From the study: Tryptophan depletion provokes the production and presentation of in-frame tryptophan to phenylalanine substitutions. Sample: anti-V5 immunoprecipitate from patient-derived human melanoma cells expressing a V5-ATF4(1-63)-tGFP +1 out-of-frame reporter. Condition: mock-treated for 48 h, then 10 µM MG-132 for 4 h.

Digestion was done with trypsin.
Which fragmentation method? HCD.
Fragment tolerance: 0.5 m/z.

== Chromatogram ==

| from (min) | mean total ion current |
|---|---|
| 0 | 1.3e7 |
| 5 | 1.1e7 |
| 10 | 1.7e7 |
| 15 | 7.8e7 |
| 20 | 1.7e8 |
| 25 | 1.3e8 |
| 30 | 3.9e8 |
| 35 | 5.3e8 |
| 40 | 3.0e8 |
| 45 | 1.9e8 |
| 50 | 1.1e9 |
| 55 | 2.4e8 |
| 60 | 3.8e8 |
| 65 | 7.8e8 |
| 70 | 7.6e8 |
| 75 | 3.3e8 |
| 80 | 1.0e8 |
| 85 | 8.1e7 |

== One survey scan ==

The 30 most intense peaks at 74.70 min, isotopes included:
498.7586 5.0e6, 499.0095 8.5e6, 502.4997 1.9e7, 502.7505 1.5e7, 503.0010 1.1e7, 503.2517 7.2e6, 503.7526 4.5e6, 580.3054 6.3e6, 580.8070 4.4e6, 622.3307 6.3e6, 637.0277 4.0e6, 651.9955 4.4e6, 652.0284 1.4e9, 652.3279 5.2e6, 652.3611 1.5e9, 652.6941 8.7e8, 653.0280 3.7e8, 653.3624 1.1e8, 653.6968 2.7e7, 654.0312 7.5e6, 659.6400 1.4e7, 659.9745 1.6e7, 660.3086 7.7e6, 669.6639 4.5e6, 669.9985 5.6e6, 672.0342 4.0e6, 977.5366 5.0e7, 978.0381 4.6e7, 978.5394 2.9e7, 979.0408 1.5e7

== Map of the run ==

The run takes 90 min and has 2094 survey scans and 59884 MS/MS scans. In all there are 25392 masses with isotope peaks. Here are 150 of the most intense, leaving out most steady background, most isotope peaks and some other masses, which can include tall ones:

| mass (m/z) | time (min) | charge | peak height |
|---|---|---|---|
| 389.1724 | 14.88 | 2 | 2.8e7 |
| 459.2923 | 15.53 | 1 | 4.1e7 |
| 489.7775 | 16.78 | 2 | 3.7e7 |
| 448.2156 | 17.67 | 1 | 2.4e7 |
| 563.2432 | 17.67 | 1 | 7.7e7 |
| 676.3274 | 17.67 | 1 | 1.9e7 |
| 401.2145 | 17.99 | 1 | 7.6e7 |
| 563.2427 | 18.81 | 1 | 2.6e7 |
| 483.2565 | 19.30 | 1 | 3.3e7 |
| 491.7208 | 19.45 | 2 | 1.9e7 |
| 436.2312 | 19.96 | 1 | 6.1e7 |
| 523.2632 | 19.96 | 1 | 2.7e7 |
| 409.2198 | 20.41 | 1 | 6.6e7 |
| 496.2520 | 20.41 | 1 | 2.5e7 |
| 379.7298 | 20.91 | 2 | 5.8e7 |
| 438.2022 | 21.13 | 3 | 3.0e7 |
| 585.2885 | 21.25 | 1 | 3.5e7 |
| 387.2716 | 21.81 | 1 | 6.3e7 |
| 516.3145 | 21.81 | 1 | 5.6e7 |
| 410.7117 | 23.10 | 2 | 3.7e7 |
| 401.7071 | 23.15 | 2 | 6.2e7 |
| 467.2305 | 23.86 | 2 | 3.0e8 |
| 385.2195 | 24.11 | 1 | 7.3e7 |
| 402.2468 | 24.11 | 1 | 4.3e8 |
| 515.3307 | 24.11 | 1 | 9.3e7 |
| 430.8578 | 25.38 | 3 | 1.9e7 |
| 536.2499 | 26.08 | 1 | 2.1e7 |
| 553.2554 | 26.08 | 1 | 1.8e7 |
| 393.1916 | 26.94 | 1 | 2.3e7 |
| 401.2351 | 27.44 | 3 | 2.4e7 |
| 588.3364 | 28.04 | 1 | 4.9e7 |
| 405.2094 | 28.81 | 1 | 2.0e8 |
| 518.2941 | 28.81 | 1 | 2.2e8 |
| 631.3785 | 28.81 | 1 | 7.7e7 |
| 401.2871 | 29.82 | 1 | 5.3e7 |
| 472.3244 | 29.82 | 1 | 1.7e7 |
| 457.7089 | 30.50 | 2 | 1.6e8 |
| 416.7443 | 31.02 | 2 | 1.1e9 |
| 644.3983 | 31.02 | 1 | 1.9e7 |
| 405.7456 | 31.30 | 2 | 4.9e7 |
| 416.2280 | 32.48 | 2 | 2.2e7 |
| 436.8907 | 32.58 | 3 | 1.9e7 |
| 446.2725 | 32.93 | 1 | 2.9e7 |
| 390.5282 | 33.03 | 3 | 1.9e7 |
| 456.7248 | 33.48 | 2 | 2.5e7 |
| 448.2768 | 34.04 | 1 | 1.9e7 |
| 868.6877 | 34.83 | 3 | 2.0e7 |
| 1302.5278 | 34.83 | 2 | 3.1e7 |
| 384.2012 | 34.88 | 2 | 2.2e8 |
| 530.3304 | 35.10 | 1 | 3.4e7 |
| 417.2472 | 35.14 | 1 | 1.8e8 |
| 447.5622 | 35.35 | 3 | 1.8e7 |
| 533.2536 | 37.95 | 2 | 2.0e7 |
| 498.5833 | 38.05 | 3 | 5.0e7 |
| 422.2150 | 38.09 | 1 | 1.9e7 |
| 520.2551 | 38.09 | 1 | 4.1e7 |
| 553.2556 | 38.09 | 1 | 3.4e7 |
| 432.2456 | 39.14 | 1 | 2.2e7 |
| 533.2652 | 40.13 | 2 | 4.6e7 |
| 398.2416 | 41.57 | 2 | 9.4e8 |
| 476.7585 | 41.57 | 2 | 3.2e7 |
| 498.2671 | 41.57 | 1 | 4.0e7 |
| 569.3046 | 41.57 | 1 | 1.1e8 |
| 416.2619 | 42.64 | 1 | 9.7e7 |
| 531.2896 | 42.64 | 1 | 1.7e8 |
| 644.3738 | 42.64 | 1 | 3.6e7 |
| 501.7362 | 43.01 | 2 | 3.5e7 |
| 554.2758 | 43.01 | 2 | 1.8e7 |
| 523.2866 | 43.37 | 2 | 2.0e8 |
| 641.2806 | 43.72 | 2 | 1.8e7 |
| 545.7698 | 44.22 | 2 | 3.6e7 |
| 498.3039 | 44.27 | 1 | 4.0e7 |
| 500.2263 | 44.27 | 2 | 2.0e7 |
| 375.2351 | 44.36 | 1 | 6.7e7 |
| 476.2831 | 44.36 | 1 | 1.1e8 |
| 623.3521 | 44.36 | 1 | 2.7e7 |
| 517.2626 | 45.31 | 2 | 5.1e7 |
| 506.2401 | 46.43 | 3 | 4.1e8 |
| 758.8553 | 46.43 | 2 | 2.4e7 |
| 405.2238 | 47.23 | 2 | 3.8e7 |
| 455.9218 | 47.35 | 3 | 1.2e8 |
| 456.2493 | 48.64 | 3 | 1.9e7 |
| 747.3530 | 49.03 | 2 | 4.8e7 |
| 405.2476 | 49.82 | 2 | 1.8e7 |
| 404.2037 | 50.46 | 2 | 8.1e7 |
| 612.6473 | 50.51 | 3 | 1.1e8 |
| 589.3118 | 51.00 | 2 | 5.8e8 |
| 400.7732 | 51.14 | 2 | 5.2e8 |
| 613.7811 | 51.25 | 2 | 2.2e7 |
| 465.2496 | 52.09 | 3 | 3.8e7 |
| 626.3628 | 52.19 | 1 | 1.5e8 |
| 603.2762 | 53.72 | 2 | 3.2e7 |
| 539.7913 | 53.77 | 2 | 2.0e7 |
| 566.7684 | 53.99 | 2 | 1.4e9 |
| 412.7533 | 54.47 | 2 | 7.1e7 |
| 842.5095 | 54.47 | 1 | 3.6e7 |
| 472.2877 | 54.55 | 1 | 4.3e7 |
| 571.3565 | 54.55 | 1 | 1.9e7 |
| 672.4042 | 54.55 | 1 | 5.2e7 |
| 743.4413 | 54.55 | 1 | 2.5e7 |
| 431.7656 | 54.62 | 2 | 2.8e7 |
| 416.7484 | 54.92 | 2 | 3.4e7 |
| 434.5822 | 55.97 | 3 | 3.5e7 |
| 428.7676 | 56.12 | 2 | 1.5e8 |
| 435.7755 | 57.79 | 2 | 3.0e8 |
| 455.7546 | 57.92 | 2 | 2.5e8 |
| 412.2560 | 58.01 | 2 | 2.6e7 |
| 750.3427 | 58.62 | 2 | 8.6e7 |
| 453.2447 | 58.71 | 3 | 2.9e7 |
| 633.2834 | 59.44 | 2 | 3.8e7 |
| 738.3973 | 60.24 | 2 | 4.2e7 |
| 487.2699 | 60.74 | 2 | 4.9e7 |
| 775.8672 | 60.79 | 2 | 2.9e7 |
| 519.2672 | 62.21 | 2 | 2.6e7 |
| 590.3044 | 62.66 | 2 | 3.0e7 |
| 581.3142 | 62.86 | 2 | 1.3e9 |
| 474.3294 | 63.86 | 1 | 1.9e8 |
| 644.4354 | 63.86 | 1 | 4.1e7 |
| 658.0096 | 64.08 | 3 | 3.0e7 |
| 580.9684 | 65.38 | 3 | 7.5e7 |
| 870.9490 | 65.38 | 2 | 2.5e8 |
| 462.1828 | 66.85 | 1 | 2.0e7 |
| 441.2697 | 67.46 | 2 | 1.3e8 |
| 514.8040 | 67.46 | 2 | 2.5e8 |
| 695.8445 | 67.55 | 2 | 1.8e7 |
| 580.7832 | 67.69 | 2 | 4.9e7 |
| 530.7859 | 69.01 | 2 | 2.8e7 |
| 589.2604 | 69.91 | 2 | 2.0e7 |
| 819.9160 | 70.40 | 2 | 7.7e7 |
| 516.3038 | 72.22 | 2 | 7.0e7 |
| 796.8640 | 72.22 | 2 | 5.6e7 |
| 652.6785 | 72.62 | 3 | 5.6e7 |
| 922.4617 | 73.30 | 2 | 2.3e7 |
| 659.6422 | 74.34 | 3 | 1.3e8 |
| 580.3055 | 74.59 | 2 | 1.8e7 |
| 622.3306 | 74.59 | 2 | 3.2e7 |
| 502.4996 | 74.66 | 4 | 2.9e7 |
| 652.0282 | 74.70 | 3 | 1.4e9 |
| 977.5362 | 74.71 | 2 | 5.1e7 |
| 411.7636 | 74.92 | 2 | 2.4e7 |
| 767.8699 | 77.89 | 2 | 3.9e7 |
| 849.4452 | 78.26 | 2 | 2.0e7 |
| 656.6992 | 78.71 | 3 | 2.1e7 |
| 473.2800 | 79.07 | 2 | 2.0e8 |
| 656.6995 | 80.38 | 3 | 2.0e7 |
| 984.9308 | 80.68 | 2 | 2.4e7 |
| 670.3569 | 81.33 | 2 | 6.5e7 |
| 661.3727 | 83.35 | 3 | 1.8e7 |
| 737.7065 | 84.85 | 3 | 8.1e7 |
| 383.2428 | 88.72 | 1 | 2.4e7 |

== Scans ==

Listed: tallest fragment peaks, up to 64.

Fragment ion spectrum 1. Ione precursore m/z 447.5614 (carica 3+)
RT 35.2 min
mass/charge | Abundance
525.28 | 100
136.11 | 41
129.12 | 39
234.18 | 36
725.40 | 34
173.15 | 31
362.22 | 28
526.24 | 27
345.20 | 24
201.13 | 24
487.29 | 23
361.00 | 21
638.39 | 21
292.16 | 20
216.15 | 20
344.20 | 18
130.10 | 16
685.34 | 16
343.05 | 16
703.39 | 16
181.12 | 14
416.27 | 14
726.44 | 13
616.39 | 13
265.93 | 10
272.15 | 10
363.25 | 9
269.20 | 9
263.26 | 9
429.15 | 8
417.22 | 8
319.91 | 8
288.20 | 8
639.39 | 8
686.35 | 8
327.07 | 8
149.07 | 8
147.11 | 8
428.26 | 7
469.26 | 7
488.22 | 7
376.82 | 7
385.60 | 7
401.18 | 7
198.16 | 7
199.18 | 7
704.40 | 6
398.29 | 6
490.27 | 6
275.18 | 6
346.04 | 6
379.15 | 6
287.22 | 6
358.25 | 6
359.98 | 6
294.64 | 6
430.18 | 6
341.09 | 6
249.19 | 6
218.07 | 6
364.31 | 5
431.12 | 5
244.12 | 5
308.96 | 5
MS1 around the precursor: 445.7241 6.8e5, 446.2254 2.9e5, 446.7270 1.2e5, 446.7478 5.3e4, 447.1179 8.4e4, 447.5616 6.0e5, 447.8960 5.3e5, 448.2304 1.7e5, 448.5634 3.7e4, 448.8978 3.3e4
Best hit: SKAEAESLYQSK
Confidence: 99%
Fragment assignments: 147.11 -> y1 | 234.18 -> y2 | 362.22 -> y3 | 525.28 -> y4 | 263.26 -> y4²⁺ | 638.39 -> y5 | 319.91 -> y5²⁺ | 725.40 -> y6 | 216.15 -> b2 | 287.22 -> b3 | 416.27 -> b4 | 487.29 -> b5 | 244.12 -> b5²⁺ | 616.39 -> b6 | 703.39 -> b7 | 490.27 -> b9²⁺ | 129.12 -> y1-H2O | 344.20 -> y3-H2O | 345.20 -> y3-NH3 | 198.16 -> b2-H2O | 269.20 -> b3-H2O | 398.29 -> b4-H2O | 469.26 -> b5-H2O | 685.34 -> b7-H2O | 136.11 -> imm(Y) | 488.22 -> b5 isotope | 526.24 -> y4 isotope | 639.39 -> y5 isotope | 704.40 -> b7 isotope | 726.44 -> y6 isotope

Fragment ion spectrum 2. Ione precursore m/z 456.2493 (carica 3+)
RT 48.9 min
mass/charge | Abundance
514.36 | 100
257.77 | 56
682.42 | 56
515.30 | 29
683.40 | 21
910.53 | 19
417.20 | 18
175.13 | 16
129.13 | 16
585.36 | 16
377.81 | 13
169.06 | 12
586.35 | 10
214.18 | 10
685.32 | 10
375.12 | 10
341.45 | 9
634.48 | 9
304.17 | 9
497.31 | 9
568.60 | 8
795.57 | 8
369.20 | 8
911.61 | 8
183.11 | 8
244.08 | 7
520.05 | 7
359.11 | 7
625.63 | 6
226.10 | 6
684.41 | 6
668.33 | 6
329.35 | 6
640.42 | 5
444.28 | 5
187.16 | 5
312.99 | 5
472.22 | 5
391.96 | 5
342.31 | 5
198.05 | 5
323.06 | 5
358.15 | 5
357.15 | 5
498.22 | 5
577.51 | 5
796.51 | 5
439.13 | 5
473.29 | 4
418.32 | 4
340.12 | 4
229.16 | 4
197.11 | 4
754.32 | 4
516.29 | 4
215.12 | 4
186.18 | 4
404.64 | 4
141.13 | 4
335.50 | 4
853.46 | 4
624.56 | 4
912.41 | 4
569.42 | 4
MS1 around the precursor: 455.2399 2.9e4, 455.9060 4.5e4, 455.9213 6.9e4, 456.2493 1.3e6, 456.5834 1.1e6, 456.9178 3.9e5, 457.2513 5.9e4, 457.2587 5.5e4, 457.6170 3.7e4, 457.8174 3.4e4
Best hit: VNN(deam)KDLPAPIER
Confidence: 85%
Close rivals: VN(deam)NKDLPAPIER, 10%
Fragment assignments for the leading candidate: 175.13 -> y1 | 304.17 -> y2 | 417.20 -> y3 | 514.36 -> y4 | 257.77 -> y4²⁺ | 585.36 -> y5 | 682.42 -> y6 | 795.57 -> y7 | 910.53 -> y8 | 520.05 -> y9²⁺ | 577.51 -> y10²⁺ | 634.48 -> y11²⁺ | 214.18 -> b2 | 229.16 -> b4²⁺ | 685.32 -> b6 | 853.46 -> b8 | 497.31 -> y4-NH3 | 197.11 -> b2-NH3 | 668.33 -> b6-NH3 | 186.18 -> a2 | 418.32 -> y3 isotope | 515.30 -> y4 isotope | 683.40 -> y6 isotope | 796.51 -> y7 isotope | 911.61 -> y8 isotope

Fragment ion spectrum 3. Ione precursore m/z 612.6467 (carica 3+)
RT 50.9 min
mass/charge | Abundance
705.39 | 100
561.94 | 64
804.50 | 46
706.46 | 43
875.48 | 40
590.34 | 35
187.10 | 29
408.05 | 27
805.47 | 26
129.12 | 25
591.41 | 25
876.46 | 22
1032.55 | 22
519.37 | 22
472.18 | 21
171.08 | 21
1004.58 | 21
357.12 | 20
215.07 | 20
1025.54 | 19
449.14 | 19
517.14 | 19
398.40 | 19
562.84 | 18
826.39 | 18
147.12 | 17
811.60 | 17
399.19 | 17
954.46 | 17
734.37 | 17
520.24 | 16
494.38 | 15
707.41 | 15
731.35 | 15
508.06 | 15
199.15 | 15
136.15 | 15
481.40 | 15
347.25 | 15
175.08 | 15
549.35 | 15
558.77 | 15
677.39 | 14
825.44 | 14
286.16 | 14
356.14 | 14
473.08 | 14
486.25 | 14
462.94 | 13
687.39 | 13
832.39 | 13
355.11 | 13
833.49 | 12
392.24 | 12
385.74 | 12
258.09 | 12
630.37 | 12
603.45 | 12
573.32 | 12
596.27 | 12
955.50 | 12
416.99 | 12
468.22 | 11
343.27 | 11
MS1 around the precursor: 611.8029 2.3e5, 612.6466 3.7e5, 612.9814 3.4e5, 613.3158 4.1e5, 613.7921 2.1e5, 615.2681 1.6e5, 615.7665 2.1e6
Best hit: TLKGETTTEAVDAATAEK
Confidence: 99%
Fragment assignments: 147.12 -> y1 | 347.25 -> y3 | 519.37 -> y5 | 590.34 -> y6 | 705.39 -> y7 | 804.50 -> y8 | 875.48 -> y9 | 1004.58 -> y10 | 811.60 -> y16²⁺ | 343.27 -> b3 | 630.37 -> b6 | 731.35 -> b7 | 832.39 -> b8 | 416.99 -> b8²⁺ | 481.40 -> b9²⁺ | 1032.55 -> b10 | 517.14 -> b10²⁺ | 129.12 -> y1-H2O | 687.39 -> y7-H2O | 187.10 -> a2 | 706.46 -> y7 isotope | 805.47 -> y8 isotope | 876.46 -> y9 isotope

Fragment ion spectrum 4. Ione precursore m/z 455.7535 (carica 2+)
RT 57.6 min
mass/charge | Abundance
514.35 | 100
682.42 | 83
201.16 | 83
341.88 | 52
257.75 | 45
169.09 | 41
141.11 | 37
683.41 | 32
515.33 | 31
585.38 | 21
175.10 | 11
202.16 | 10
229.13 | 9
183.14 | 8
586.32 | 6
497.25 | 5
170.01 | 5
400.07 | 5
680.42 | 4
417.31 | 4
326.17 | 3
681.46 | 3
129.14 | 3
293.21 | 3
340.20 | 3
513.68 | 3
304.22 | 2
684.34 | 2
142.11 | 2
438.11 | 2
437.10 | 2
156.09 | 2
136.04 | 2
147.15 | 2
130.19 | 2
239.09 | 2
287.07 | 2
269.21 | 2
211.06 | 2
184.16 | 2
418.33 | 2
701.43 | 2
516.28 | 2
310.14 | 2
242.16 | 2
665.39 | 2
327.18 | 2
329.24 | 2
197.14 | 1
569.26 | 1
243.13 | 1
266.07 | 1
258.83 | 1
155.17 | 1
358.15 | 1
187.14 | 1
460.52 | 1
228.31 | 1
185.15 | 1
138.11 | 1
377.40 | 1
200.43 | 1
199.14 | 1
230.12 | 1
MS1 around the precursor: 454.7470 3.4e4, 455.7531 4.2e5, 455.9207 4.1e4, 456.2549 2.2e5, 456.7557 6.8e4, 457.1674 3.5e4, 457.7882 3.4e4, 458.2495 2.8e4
Against scan 2, this peptide measures about 456.23 Da lighter. Recurring here: scan 2's y1, y2, y3, y4, y4²⁺, y5 and y6. Shifted by that mass: scan 2's b6 to 229.13 (b2 here).
Best hit: DLPAPIER
Confidence: 99%
Fragment assignments: 175.10 -> y1 | 304.22 -> y2 | 417.31 -> y3 | 514.35 -> y4 | 257.75 -> y4²⁺ | 585.38 -> y5 | 293.21 -> y5²⁺ | 682.42 -> y6 | 341.88 -> y6²⁺ | 229.13 -> b2 | 326.17 -> b3 | 497.25 -> y4-NH3 | 201.16 -> a2 | 515.33 -> y4 isotope | 586.32 -> y5 isotope | 683.41 -> y6 isotope

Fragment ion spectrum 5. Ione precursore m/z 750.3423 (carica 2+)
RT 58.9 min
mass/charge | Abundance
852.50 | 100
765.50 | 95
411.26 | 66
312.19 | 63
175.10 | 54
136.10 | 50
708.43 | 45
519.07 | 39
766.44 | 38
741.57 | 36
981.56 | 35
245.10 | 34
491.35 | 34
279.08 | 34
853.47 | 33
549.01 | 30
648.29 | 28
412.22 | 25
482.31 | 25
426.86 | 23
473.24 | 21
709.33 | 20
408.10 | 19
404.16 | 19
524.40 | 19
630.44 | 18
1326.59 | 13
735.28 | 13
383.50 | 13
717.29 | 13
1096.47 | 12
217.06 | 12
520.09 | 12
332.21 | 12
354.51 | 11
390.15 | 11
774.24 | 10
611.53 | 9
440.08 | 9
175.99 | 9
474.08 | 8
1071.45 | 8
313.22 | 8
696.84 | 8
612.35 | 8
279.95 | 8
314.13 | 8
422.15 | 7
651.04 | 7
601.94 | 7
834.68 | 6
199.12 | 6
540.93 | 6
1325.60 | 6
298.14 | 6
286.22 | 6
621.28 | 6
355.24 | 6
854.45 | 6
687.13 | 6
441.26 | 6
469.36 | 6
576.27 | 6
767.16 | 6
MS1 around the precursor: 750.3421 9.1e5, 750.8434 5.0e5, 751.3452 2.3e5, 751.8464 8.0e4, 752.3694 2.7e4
Best hit: (pyro)-QEYDESGPSIVHR
Confidence: 99%
Fragment assignments: 175.10 -> y1 | 312.19 -> y2 | 411.26 -> y3 | 524.40 -> y4 | 611.53 -> y5 | 708.43 -> y6 | 765.50 -> y7 | 383.50 -> y7²⁺ | 852.50 -> y8 | 426.86 -> y8²⁺ | 981.56 -> y9 | 491.35 -> y9²⁺ | 1096.47 -> y10 | 549.01 -> y10²⁺ | 630.44 -> y11²⁺ | 404.16 -> b3 | 519.07 -> b4 | 648.29 -> b5 | 735.28 -> b6 | 1325.60 -> b12 | 482.31 -> y9-H2O²⁺ | 621.28 -> y11-H2O²⁺ | 717.29 -> b6-H2O | 774.24 -> b7-H2O | 1071.45 -> b10-H2O | 741.57 -> precursor-H2O²⁺ | 136.10 -> imm(Y) | 412.22 -> y3 isotope | 520.09 -> b4 isotope | 709.33 -> y6 isotope | 766.44 -> y7 isotope | 853.47 -> y8 isotope

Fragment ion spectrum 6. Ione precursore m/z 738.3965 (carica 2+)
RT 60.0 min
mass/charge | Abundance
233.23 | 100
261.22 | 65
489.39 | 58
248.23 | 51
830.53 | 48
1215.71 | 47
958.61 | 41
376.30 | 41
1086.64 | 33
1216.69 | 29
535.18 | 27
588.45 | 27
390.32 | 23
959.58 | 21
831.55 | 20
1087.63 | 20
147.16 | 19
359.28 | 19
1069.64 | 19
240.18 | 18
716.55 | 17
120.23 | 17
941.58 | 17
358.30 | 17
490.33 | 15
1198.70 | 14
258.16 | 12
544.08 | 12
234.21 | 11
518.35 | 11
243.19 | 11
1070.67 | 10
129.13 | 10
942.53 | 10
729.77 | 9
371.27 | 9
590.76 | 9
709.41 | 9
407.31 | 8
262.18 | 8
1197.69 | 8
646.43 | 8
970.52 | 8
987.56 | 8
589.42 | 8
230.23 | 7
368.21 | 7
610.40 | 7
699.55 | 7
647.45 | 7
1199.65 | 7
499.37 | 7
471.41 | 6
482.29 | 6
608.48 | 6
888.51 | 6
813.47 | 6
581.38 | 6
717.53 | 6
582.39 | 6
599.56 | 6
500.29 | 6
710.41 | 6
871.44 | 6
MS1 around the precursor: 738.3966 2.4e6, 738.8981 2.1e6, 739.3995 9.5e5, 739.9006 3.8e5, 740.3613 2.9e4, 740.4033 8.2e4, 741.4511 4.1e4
Best hit: FLEQQNQVLQTK
Confidence: 99%
Fragment assignments: 147.16 -> y1 | 248.23 -> y2 | 376.30 -> y3 | 489.39 -> y4 | 588.45 -> y5 | 716.55 -> y6 | 830.53 -> y7 | 958.61 -> y8 | 1086.64 -> y9 | 544.08 -> y9²⁺ | 1215.71 -> y10 | 608.48 -> y10²⁺ | 261.22 -> b2 | 390.32 -> b3 | 518.35 -> b4 | 646.43 -> b5 | 888.51 -> b7 | 987.56 -> b8 | 129.13 -> y1-H2O | 230.23 -> y2-H2O | 358.30 -> y3-H2O | 471.41 -> y4-H2O | 699.55 -> y6-NH3 | 813.47 -> y7-NH3 | 941.58 -> y8-NH3 | 1069.64 -> y9-NH3 | 1197.69 -> y10-H2O | 1198.70 -> y10-NH3 | 599.56 -> y10-H2O²⁺ | 243.19 -> b2-H2O | 871.44 -> b7-NH3 | 970.52 -> b8-NH3 | 233.23 -> a2 | 729.77 -> precursor-H2O²⁺ | 589.42 -> y5 isotope | 717.53 -> y6 isotope | 831.55 -> y7 isotope | 942.53 -> y8-NH3 isotope | 959.58 -> y8 isotope | 1070.67 -> y9-NH3 isotope | 1087.63 -> y9 isotope | 1199.65 -> y10-NH3 isotope | 1216.69 -> y10 isotope

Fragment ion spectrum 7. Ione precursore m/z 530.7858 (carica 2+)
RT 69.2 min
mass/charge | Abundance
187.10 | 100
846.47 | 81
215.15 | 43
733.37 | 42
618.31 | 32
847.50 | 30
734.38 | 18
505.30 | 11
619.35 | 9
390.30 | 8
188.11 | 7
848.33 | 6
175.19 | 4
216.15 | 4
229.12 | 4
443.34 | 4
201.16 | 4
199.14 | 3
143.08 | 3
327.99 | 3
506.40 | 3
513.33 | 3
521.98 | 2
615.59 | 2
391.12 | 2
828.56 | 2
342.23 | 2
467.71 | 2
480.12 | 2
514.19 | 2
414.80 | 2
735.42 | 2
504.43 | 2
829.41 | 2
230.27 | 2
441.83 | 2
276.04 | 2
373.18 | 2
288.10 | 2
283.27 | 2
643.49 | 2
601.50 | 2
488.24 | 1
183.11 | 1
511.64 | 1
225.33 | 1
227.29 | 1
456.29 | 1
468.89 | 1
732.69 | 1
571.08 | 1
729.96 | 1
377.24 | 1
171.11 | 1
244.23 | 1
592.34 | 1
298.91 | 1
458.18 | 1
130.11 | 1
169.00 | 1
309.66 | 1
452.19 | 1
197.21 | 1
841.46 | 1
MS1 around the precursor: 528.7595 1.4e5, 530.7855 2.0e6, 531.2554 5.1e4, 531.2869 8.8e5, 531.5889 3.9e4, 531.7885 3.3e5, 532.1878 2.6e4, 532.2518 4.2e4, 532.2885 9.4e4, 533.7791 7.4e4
Best hit: TLLDIDNTR
Confidence: 99%
Fragment assignments: 175.19 -> y1 | 390.30 -> y3 | 505.30 -> y4 | 618.31 -> y5 | 733.37 -> y6 | 846.47 -> y7 | 215.15 -> b2 | 443.34 -> b4 | 828.56 -> y7-H2O | 187.10 -> a2 | 521.98 -> precursor-H2O²⁺ | 391.12 -> y3 isotope | 506.40 -> y4 isotope | 619.35 -> y5 isotope | 734.38 -> y6 isotope | 847.50 -> y7 isotope

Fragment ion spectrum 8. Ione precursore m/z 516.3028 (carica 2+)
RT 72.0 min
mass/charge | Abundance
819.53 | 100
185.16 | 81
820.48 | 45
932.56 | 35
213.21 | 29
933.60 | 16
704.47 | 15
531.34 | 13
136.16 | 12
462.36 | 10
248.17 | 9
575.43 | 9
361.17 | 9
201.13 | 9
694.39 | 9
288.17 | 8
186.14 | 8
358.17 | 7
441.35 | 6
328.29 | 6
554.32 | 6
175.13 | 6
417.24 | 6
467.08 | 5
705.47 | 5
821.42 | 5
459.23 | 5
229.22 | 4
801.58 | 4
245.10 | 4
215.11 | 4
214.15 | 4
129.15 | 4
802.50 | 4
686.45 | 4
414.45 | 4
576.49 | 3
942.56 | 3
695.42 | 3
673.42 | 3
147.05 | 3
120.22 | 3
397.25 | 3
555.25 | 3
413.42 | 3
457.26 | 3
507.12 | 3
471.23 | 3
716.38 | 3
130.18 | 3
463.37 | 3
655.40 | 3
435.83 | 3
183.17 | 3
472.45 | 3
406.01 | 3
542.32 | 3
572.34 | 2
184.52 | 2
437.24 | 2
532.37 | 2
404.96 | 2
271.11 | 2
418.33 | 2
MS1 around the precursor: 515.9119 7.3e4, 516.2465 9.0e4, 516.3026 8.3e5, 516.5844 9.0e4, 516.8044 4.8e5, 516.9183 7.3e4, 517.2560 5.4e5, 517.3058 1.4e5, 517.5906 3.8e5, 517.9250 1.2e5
Best hit: VLDELTLTK
Confidence: 99%
Fragment assignments: 248.17 -> y2 | 361.17 -> y3 | 462.36 -> y4 | 575.43 -> y5 | 288.17 -> y5²⁺ | 704.47 -> y6 | 819.53 -> y7 | 932.56 -> y8 | 213.21 -> b2 | 328.29 -> b3 | 457.26 -> b4 | 129.15 -> y1-H2O | 686.45 -> y6-H2O | 185.16 -> a2 | 542.32 -> a5 | 463.37 -> y4 isotope | 576.49 -> y5 isotope | 705.47 -> y6 isotope | 820.48 -> y7 isotope | 933.60 -> y8 isotope

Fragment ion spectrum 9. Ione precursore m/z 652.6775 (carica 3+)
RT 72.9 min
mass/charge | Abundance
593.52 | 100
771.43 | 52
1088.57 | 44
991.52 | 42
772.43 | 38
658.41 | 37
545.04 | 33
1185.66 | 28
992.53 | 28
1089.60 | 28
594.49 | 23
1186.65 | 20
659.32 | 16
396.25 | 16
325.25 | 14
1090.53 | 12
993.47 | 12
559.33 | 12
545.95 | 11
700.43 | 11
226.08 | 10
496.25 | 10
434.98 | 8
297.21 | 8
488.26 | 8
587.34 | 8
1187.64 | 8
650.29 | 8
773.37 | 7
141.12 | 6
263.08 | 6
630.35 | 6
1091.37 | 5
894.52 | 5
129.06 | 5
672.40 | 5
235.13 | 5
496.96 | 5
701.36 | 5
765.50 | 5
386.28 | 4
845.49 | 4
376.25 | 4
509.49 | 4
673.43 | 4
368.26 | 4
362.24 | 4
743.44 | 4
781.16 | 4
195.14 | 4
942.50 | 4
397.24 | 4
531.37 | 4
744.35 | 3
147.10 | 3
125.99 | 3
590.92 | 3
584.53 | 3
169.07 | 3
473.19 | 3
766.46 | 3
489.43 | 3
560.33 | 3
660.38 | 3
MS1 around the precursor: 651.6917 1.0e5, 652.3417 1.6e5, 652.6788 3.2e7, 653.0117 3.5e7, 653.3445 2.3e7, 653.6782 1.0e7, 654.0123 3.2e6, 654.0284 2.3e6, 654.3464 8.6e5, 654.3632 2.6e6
Best hit: APQVYVLPPPEEEMTKK
Confidence: 99%
Fragment assignments: 147.10 -> y1 | 376.25 -> y3 | 765.50 -> y6 | 991.52 -> y8 | 496.25 -> y8²⁺ | 1088.57 -> y9 | 545.04 -> y9²⁺ | 1185.66 -> y10 | 593.52 -> y10²⁺ | 781.16 -> y13²⁺ | 169.07 -> b2 | 297.21 -> b3 | 396.25 -> b4 | 559.33 -> b5 | 658.41 -> b6 | 771.43 -> b7 | 434.98 -> b8²⁺ | 587.34 -> b11-H2O²⁺ | 141.12 -> a2 | 368.26 -> a4 | 531.37 -> a5 | 630.35 -> a6 | 743.44 -> a7 | 397.24 -> b4 isotope | 560.33 -> b5 isotope | 659.32 -> b6 isotope | 992.53 -> y8 isotope | 1089.60 -> y9 isotope | 1186.65 -> y10 isotope

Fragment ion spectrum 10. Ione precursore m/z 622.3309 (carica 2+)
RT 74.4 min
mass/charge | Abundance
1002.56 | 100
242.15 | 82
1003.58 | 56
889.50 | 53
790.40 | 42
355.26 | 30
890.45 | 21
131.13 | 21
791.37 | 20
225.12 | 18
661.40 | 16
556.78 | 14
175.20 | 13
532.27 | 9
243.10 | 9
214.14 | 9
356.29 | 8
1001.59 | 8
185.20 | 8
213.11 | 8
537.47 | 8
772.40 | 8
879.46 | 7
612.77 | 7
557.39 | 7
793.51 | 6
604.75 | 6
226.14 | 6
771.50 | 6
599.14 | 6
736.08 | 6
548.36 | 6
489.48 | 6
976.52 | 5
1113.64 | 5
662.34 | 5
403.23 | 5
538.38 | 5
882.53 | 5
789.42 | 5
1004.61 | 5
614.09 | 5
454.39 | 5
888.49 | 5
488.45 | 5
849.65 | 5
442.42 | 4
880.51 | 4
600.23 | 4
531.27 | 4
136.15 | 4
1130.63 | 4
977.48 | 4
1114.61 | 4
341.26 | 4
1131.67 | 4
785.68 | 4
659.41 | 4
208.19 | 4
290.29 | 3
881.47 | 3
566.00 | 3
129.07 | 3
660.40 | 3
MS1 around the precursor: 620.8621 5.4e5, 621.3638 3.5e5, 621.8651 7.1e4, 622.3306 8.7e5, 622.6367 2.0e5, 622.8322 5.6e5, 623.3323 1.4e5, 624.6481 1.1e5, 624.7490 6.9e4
Best hit: IQLVEEELDR
Confidence: 99%
Fragment assignments: 175.20 -> y1 | 290.29 -> y2 | 403.23 -> y3 | 532.27 -> y4 | 661.40 -> y5 | 790.40 -> y6 | 889.50 -> y7 | 1002.56 -> y8 | 1130.63 -> y9 | 242.15 -> b2 | 355.26 -> b3 | 454.39 -> b4 | 772.40 -> y6-H2O | 1113.64 -> y9-NH3 | 556.78 -> y9-H2O²⁺ | 225.12 -> b2-NH3 | 214.14 -> a2 | 356.29 -> b3 isotope | 662.34 -> y5 isotope | 791.37 -> y6 isotope | 890.45 -> y7 isotope | 1003.58 -> y8 isotope | 1114.61 -> y9-NH3 isotope

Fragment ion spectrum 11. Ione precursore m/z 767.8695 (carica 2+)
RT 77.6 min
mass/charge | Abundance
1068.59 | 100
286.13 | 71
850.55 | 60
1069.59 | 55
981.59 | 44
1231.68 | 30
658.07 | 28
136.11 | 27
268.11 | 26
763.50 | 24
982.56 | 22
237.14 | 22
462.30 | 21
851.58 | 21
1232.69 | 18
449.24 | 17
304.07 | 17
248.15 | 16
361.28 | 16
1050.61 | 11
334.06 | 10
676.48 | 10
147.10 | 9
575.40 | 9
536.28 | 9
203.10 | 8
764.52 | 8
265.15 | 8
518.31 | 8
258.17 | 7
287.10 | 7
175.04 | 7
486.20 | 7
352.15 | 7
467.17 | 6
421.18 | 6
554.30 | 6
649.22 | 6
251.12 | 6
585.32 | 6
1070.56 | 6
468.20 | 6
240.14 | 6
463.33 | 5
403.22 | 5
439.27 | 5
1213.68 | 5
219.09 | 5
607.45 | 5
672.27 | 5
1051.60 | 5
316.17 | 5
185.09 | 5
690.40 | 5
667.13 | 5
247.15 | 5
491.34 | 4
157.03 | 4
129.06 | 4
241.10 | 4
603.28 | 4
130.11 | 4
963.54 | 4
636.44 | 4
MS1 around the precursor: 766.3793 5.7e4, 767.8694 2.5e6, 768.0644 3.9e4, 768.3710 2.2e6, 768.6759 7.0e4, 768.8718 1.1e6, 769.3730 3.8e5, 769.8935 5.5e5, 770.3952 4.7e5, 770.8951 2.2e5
Best hit: DSTYSMSSTLTLTK
Confidence: 99%
Fragment assignments: 147.10 -> y1 | 248.15 -> y2 | 361.28 -> y3 | 462.30 -> y4 | 575.40 -> y5 | 676.48 -> y6 | 763.50 -> y7 | 850.55 -> y8 | 981.59 -> y9 | 491.34 -> y9²⁺ | 1068.59 -> y10 | 1231.68 -> y11 | 203.10 -> b2 | 304.07 -> b3 | 467.17 -> b4 | 554.30 -> b5 | 129.06 -> y1-H2O | 963.54 -> y9-H2O | 1050.61 -> y10-H2O | 1213.68 -> y11-H2O | 658.07 -> y12-H2O²⁺ | 185.09 -> b2-H2O | 286.13 -> b3-H2O | 449.24 -> b4-H2O | 536.28 -> b5-H2O | 175.04 -> a2 | 439.27 -> a4 | 136.11 -> imm(Y) | 463.33 -> y4 isotope | 764.52 -> y7 isotope | 851.58 -> y8 isotope | 982.56 -> y9 isotope | 1069.59 -> y10 isotope | 1232.69 -> y11 isotope

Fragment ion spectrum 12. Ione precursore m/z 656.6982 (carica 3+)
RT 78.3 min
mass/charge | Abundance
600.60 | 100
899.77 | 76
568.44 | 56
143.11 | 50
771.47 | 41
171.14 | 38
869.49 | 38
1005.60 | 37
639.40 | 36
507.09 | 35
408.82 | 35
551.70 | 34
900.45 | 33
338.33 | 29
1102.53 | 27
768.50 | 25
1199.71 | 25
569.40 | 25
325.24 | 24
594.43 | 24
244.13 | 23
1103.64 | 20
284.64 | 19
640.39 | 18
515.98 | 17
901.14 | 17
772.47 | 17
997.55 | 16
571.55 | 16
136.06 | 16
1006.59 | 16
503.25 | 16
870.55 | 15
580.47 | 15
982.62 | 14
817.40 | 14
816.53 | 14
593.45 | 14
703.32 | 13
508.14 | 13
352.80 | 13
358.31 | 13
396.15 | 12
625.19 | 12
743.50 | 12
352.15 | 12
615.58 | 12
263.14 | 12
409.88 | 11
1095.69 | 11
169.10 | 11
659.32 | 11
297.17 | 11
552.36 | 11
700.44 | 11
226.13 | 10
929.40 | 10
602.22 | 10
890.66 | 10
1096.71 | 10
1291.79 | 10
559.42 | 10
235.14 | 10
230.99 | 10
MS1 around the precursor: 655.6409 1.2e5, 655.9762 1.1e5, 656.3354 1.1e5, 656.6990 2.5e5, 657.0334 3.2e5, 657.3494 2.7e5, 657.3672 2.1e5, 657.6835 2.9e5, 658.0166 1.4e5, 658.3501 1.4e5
Best hit: VAPEEHPILLTEAPLNPK
Confidence: 99%
Fragment assignments: 244.13 -> y2 | 358.31 -> y3 | 568.44 -> y5 | 639.40 -> y6 | 768.50 -> y7 | 869.49 -> y8 | 982.62 -> y9 | 1095.69 -> y10 | 899.77 -> y16²⁺ | 171.14 -> b2 | 226.13 -> y2-H2O | 890.66 -> y16-H2O²⁺ | 143.11 -> a2 | 569.40 -> y5 isotope | 640.39 -> y6 isotope | 870.55 -> y8 isotope

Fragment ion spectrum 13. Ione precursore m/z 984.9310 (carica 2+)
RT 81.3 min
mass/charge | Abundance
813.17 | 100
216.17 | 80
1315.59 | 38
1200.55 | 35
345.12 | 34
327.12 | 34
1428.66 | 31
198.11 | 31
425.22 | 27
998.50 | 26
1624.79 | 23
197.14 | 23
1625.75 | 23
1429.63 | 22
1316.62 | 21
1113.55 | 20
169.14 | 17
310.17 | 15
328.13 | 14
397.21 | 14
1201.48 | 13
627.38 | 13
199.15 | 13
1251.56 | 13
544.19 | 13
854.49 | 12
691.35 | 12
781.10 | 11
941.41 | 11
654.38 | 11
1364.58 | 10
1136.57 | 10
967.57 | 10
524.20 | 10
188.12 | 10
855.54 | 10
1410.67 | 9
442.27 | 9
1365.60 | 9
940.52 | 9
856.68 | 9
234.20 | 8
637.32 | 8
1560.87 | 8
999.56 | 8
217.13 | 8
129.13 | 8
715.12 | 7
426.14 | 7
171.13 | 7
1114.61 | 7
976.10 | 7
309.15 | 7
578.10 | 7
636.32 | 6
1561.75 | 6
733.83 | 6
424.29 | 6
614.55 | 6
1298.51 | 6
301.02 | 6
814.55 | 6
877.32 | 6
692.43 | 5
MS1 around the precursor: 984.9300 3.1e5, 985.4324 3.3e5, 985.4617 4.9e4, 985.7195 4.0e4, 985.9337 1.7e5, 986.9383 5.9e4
Best hit: NTEPVLDSDGSYFM(ox)YSK
Confidence: 99%
Fragment assignments: 234.20 -> y2 | 397.21 -> y3 | 544.19 -> y4 | 691.35 -> y5 | 854.49 -> y6 | 941.41 -> y7 | 998.50 -> y8 | 1113.55 -> y9 | 1200.55 -> y10 | 1315.59 -> y11 | 1428.66 -> y12 | 715.12 -> y12²⁺ | 1624.79 -> y14 | 813.17 -> y14²⁺ | 877.32 -> y15²⁺ | 216.17 -> b2 | 345.12 -> b3 | 442.27 -> b4 | 654.38 -> b6 | 129.13 -> y1-H2O | 1298.51 -> y11-NH3 | 1410.67 -> y12-H2O | 198.11 -> b2-H2O | 327.12 -> b3-H2O | 424.29 -> b4-H2O | 425.22 -> b4-NH3 | 524.20 -> b5-NH3 | 636.32 -> b6-H2O | 637.32 -> b6-NH3 | 188.12 -> a2 | 976.10 -> precursor-H2O²⁺ | 426.14 -> b4-NH3 isotope | 692.43 -> y5 isotope | 999.56 -> y8 isotope | 1114.61 -> y9 isotope | 1201.48 -> y10 isotope | 1316.62 -> y11 isotope | 1429.63 -> y12 isotope | 1625.75 -> y14 isotope

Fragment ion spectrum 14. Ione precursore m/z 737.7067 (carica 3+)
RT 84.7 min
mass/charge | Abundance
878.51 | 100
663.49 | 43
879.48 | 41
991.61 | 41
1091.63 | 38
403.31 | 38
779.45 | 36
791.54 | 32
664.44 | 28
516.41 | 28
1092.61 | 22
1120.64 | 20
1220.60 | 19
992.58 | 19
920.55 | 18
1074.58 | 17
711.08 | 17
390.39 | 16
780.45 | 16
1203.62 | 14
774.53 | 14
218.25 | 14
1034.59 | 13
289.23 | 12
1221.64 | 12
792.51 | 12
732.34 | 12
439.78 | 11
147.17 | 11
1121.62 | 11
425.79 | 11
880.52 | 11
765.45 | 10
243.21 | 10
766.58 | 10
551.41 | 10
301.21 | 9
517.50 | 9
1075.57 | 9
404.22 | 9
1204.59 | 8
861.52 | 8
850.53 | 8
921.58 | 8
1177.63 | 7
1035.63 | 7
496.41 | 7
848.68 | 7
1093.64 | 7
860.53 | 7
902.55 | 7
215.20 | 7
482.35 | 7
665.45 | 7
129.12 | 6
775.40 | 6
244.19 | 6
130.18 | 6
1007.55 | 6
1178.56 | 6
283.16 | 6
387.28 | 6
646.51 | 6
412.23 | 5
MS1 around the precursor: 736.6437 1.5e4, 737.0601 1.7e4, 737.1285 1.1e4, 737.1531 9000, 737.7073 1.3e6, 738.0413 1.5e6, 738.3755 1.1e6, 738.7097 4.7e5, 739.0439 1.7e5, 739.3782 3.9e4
Best hit: LGEHNIDVLEGNEQFINAAK
Confidence: 99%
Fragment assignments: 147.17 -> y1 | 218.25 -> y2 | 289.23 -> y3 | 403.31 -> y4 | 516.41 -> y5 | 663.49 -> y6 | 791.54 -> y7 | 920.55 -> y8 | 1034.59 -> y9 | 1091.63 -> y10 | 1220.60 -> y11 | 551.41 -> b5 | 779.45 -> b7 | 390.39 -> b7²⁺ | 878.51 -> b8 | 439.78 -> b8²⁺ | 991.61 -> b9 | 496.41 -> b9²⁺ | 1120.64 -> b10 | 1177.63 -> b11 | 711.08 -> b13²⁺ | 848.68 -> b15²⁺ | 129.12 -> y1-H2O | 902.55 -> y8-H2O | 1074.58 -> y10-NH3 | 1203.62 -> y11-NH3 | 765.45 -> y14-H2O²⁺ | 283.16 -> b3-NH3 | 860.53 -> b8-H2O | 861.52 -> b8-NH3 | 850.53 -> a8 | 774.53 -> y14²⁺ or y7-NH3 | 404.22 -> y4 isotope | 517.50 -> y5 isotope | 780.45 -> b7 isotope | 792.51 -> y7 isotope | 879.48 -> b8 isotope | 921.58 -> y8 isotope | 992.58 -> b9 isotope | 1035.63 -> y9 isotope | 1075.57 -> y10-NH3 isotope | 1092.61 -> y10 isotope | 1121.62 -> b10 isotope | 1178.56 -> b11 isotope | 1204.59 -> y11-NH3 isotope | 1221.64 -> y11 isotope

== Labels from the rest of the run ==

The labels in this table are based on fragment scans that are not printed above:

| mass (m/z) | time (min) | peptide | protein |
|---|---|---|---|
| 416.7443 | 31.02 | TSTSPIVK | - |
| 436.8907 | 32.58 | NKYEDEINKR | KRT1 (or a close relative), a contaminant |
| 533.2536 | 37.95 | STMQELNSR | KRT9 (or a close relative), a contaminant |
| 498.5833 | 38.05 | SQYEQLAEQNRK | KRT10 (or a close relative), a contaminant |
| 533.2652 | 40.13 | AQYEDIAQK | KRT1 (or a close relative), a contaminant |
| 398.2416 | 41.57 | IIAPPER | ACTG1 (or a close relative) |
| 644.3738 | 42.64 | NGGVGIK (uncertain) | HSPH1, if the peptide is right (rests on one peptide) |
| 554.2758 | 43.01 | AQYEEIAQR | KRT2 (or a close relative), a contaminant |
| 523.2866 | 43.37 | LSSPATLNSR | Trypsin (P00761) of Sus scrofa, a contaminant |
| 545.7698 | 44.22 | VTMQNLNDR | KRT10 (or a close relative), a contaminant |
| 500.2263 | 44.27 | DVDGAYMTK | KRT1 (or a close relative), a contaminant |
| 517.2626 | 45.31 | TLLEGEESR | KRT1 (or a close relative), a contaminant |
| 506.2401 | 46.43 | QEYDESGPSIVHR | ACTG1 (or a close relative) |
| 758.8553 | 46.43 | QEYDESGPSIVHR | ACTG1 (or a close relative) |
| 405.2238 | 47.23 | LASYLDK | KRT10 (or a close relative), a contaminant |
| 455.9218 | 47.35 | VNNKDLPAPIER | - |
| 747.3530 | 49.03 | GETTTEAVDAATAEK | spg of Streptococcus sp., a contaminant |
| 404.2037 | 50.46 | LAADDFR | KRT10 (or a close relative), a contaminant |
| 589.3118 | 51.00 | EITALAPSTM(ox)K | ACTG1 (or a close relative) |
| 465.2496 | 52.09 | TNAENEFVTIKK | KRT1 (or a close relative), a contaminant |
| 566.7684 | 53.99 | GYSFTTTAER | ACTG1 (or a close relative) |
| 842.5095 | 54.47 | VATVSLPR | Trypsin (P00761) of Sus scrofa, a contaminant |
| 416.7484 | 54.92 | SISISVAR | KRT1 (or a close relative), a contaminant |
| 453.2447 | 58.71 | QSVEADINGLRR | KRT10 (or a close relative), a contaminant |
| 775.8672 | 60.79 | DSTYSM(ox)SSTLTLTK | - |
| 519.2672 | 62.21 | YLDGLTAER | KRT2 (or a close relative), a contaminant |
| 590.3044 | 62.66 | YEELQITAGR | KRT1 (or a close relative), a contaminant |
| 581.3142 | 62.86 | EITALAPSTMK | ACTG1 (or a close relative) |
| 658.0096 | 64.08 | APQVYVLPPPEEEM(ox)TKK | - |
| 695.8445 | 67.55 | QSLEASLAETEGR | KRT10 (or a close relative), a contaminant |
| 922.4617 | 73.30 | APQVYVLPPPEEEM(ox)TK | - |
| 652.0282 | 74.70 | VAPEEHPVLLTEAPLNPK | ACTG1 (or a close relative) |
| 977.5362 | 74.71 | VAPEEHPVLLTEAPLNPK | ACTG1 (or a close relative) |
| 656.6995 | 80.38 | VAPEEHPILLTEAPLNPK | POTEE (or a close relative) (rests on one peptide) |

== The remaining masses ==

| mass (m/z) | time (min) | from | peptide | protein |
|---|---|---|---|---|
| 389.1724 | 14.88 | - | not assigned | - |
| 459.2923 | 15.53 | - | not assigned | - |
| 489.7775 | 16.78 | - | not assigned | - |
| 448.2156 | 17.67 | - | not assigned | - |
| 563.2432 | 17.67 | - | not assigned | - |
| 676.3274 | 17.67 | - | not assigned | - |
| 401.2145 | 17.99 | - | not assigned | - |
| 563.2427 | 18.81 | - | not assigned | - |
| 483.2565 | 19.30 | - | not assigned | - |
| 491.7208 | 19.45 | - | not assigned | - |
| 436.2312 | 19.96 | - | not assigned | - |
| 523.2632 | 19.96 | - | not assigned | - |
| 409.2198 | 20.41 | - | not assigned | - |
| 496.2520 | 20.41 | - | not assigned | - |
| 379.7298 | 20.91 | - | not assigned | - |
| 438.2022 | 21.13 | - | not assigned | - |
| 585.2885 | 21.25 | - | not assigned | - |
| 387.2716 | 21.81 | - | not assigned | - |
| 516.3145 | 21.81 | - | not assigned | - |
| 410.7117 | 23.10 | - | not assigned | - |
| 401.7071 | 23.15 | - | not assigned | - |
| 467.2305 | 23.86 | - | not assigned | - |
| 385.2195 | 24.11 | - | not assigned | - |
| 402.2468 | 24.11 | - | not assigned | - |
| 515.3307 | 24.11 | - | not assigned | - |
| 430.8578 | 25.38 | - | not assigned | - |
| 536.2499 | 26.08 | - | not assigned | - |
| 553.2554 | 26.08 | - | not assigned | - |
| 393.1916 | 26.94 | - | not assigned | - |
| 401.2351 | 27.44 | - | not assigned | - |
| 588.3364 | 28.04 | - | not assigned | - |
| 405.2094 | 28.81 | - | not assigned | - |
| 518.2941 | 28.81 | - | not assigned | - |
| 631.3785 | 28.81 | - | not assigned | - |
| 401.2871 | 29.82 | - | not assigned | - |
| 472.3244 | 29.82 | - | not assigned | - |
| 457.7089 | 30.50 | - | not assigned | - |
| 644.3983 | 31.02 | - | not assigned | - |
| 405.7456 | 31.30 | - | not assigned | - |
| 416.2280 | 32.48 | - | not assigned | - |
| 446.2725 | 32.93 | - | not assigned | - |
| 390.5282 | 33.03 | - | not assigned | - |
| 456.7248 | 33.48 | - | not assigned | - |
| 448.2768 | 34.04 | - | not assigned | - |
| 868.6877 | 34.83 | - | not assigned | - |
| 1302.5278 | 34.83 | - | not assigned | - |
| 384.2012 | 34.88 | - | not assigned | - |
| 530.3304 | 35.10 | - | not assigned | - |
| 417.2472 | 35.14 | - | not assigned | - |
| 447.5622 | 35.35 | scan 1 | SKAEAESLYQSK | KRT1 (or a close relative), a contaminant |
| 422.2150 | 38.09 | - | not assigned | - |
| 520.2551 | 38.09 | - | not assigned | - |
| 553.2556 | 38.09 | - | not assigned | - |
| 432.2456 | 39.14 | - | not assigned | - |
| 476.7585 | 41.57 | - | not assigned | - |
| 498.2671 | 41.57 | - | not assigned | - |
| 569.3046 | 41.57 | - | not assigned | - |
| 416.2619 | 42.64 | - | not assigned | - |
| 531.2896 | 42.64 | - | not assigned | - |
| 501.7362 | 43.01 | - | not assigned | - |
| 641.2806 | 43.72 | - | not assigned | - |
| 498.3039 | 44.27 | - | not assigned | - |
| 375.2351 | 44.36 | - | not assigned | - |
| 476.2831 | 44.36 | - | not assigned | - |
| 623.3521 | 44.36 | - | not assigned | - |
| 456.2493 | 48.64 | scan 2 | VNN(deam)KDLPAPIER (site uncertain) | - |
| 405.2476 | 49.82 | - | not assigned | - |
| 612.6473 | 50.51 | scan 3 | TLKGETTTEAVDAATAEK | spg of Streptococcus sp., a contaminant |
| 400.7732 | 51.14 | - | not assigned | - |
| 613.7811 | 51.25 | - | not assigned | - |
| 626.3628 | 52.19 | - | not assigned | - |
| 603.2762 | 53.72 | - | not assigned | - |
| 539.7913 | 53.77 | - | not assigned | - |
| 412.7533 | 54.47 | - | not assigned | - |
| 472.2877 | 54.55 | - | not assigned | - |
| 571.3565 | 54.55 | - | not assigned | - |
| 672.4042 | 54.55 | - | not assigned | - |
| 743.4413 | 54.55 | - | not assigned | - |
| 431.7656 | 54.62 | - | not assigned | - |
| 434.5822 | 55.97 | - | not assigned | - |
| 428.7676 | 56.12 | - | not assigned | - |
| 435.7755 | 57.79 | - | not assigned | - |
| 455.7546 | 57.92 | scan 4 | DLPAPIER | - |
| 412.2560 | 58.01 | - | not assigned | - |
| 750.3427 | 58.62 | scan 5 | (pyro)-QEYDESGPSIVHR | ACTG1 (or a close relative) |
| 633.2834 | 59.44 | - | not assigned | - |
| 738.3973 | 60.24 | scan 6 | FLEQQNQVLQTK | KRT2 (or a close relative), a contaminant |
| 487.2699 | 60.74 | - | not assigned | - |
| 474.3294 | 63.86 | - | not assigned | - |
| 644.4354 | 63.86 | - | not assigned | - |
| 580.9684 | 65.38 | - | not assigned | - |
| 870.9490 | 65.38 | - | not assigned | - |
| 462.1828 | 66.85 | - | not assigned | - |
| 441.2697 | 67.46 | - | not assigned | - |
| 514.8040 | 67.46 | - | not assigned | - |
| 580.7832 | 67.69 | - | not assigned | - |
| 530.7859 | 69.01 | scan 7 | TLLDIDNTR | KRT9 (or a close relative), a contaminant |
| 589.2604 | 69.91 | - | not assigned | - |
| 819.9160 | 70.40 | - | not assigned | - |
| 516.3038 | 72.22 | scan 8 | VLDELTLTK | KRT10 (or a close relative), a contaminant |
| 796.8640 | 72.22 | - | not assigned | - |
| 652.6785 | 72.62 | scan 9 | APQVYVLPPPEEEMTKK | - |
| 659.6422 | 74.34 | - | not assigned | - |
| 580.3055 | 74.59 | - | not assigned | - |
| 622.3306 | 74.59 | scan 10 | IQLVEEELDR | TPM4 (or a close relative) |
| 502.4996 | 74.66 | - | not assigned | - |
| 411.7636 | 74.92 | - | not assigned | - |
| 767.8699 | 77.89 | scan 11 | DSTYSMSSTLTLTK | - |
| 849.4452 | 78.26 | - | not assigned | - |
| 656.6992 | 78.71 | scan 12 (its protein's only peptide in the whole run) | VAPEEHPILLTEAPLNPK | POTEE (or a close relative) (rests on one peptide) |
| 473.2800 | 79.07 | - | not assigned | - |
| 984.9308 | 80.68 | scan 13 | NTEPVLDSDGSYFM(ox)YSK | - |
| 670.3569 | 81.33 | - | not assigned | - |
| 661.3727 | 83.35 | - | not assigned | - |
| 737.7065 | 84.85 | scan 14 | LGEHNIDVLEGNEQFINAAK | Trypsin (P00761) of Sus scrofa, a contaminant |
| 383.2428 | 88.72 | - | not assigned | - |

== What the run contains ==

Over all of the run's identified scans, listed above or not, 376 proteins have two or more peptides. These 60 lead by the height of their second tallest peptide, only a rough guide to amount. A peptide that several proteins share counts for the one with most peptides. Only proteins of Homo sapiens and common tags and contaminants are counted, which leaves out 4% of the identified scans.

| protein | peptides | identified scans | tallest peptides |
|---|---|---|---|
| Actin, cytoplasmic 2 (ACTG1, P63261) (or a close relative) | 60 | 402 | 2.0e9 1.4e9 1.4e9 |
| Trypsin (P00761, Sus scrofa), a common contaminant | 8 | 63 | 2.0e9 2.0e8 8.1e7 |
| Keratin, type I cytoskeletal 10 (KRT10, P13645), a common contaminant | 32 | 65 | 8.1e7 7.0e7 5.0e7 |
| Immunoglobulin G-binding protein G (spg, P06654, Streptococcus sp.), a common contaminant | 19 | 75 | 1.1e8 4.8e7 1.3e7 |
| Keratin, type II cytoskeletal 1 (KRT1, P04264), a common contaminant | 37 | 83 | 5.1e7 4.6e7 3.8e7 |
| Keratin, type II cytoskeletal 2 epidermal (KRT2, P35908), a common contaminant | 43 | 68 | 4.2e7 2.6e7 2.0e7 |
| Keratin, type I cytoskeletal 9 (KRT9, P35527), a common contaminant | 27 | 51 | 2.8e7 2.0e7 1.7e7 |
| Protein transport protein Sec16A (SEC16A, O15027) | 45 | 75 | 1.6e7 1.4e7 7.2e6 |
| Vimentin (VIM, P08670) | 34 | 61 | 1.3e7 1.2e7 8.8e6 |
| Tropomyosin alpha-4 chain (TPM4, P67936) | 27 | 36 | 3.2e7 1.2e7 7.8e6 |
| Actin maturation protease (ACTMAP, Q5BKX5) | 5 | 9 | 1.6e7 1.1e7 2.0e6 |
| Fascin (FSCN1, Q16658) | 18 | 27 | 1.1e7 1.0e7 7.6e6 |
| Filamin-A (FLNA, P21333) | 86 | 131 | 9.5e6 9.1e6 8.9e6 |
| Plectin (PLEC, Q15149) | 201 | 252 | 1.3e7 7.8e6 5.7e6 |
| Immunoglobulin lambda-1 light chain (P0DOX8) (or a close relative) | 3 | 6 | 1.0e7 7.7e6 4.9e4 |
| Caldesmon (CALD1, Q05682) | 30 | 42 | 9.2e6 6.5e6 5.4e6 |
| Isoform 2 of Tropomyosin alpha-3 chain (TPM3, P06753-2) | 16 | 34 | 8.9e6 6.0e6 4.4e6 |
| Lamina-associated polypeptide 2, isoform alpha (TMPO, P42166) | 22 | 38 | 1.0e7 5.5e6 3.7e6 |
| Annexin A2 (ANXA2, P07355) | 18 | 22 | 6.3e6 5.4e6 4.2e6 |
| Prelamin-A/C (LMNA, P02545) | 45 | 65 | 5.5e6 5.2e6 4.1e6 |
| Tropomyosin alpha-1 chain (TPM1, P09493) | 20 | 31 | 5.0e6 4.3e6 3.6e6 |
| Keratin, type II cytoskeletal 5 (KRT5, P13647), a common contaminant | 24 | 28 | 4.6e6 4.3e6 4.2e6 |
| Coronin-1C (CORO1C, Q9ULV4) | 13 | 16 | 4.6e6 4.1e6 3.9e6 |
| Histone H2B type 3-B (H2BC26, Q8N257) (or a close relative) | 4 | 5 | 6.0e6 4.0e6 2.6e5 |
| Drebrin (DBN1, Q16643) | 18 | 28 | 7.5e6 3.8e6 2.9e6 |
| Complement component 1 Q subcomponent-binding protein, mitochondrial (C1QBP, Q07021) | 3 | 15 | 1.6e7 3.8e6 9.2e5 |
| Ubiquitin-ribosomal protein eL40 fusion protein (UBA52, P62987) (or a close relative) | 6 | 17 | 8.4e6 3.6e6 1.0e6 |
| Calponin-3 (CNN3, Q15417) | 10 | 14 | 4.0e6 3.6e6 3.6e6 |
| Spectrin beta chain, non-erythrocytic 1 (SPTBN1, Q01082) | 77 | 99 | 4.0e6 3.3e6 2.6e6 |
| Keratin, type I cytoskeletal 14 (KRT14, P02533), a common contaminant | 19 | 32 | 6.4e6 3.2e6 2.6e6 |
| Myosin-10 (MYH10, P35580) | 47 | 56 | 4.2e6 2.7e6 1.5e6 |
| LIM domain and actin-binding protein 1 (LIMA1, Q9UHB6) | 21 | 29 | 5.6e6 2.5e6 2.4e6 |
| Tubulin alpha-1A chain (TUBA1A, Q71U36) (or a close relative) | 8 | 9 | 2.4e6 2.4e6 1.4e6 |
| Phostensin (PPP1R18, Q6NYC8) | 15 | 17 | 2.6e6 2.3e6 2.1e6 |
| Histone H4 (H4C1, P62805) | 6 | 9 | 2.9e6 2.3e6 7.2e5 |
| Spectrin alpha chain, non-erythrocytic 1 (SPTAN1, Q13813) | 70 | 86 | 2.1e6 1.9e6 1.8e6 |
| Hornerin (HRNR, Q86YZ3), a common contaminant | 18 | 29 | 3.6e6 1.9e6 1.4e6 |
| Serine/threonine-protein phosphatase PP1-alpha catalytic subunit (PPP1CA, P62136) | 4 | 7 | 2.2e6 1.9e6 7.8e5 |
| Myosin-9 (MYH9, P35579) | 32 | 38 | 2.3e6 1.8e6 9.1e5 |
| ATP synthase F(1) complex subunit alpha, mitochondrial (ATP5F1A, P25705) | 13 | 16 | 2.1e6 1.8e6 1.2e6 |
| Calponin-2 (CNN2, Q99439) | 4 | 4 | 2.0e6 1.8e6 4.7e5 |
| Albumin (ALB, P02769, Bos taurus), a common contaminant | 9 | 13 | 3.8e6 1.7e6 1.5e6 |
| Filamin-B (FLNB, O75369) | 51 | 61 | 1.6e6 1.6e6 1.5e6 |
| Elongation factor 1-alpha 1 (EEF1A1, P68104) (or a close relative) | 10 | 14 | 6.9e6 1.6e6 1.2e6 |
| F-actin-capping protein subunit beta (CAPZB, P47756) | 10 | 13 | 1.9e6 1.6e6 6.1e5 |
| Heat shock protein HSP 90-beta (HSP90AB1, P08238) | 18 | 19 | 1.4e6 1.4e6 8.0e5 |
| Small ribosomal subunit protein eS19 (RPS19, P39019) | 8 | 8 | 1.4e6 1.3e6 1.1e6 |
| Cysteine and glycine-rich protein 2 (CSRP2, Q16527) | 5 | 6 | 1.8e6 1.3e6 1.0e6 |
| Semenogelin-1 (SEMG1, P04279) | 13 | 16 | 1.4e6 1.2e6 7.4e5 |
| Non-selective voltage-gated ion channel VDAC1 (VDAC1, P21796) | 9 | 10 | 1.3e6 1.2e6 6.8e5 |
| Small ribosomal subunit protein uS3 (RPS3, P23396) | 10 | 15 | 1.1e6 1.1e6 7.3e5 |
| Ubiquitin carboxyl-terminal hydrolase 7 (USP7, Q93009) | 11 | 13 | 1.3e6 1.1e6 8.4e5 |
| rRNA 2'-O-methyltransferase fibrillarin (FBL, P22087) | 10 | 13 | 1.6e6 1.1e6 7.7e5 |
| Myosin light polypeptide 6 (MYL6, P60660) | 7 | 8 | 2.2e6 1.1e6 7.0e5 |
| Protein SEC13 homolog (SEC13, P55735) | 5 | 7 | 4.5e6 1.1e6 5.9e5 |
| Supervillin (SVIL, O95425) | 32 | 35 | 1.9e6 1.0e6 7.9e5 |
| Unconventional myosin-Ic (MYO1C, O00159) | 12 | 15 | 1.6e6 1.0e6 6.0e5 |
| CD44 antigen (CD44, P16070) | 7 | 12 | 2.8e6 1.0e6 6.0e5 |
| Prohibitin-2 (PHB2, Q99623) | 9 | 10 | 1.3e6 1.0e6 6.0e5 |
| Guanine nucleotide-binding protein G(i) subunit alpha-2 (GNAI2, P04899) | 7 | 8 | 3.0e6 1.0e6 8.5e5 |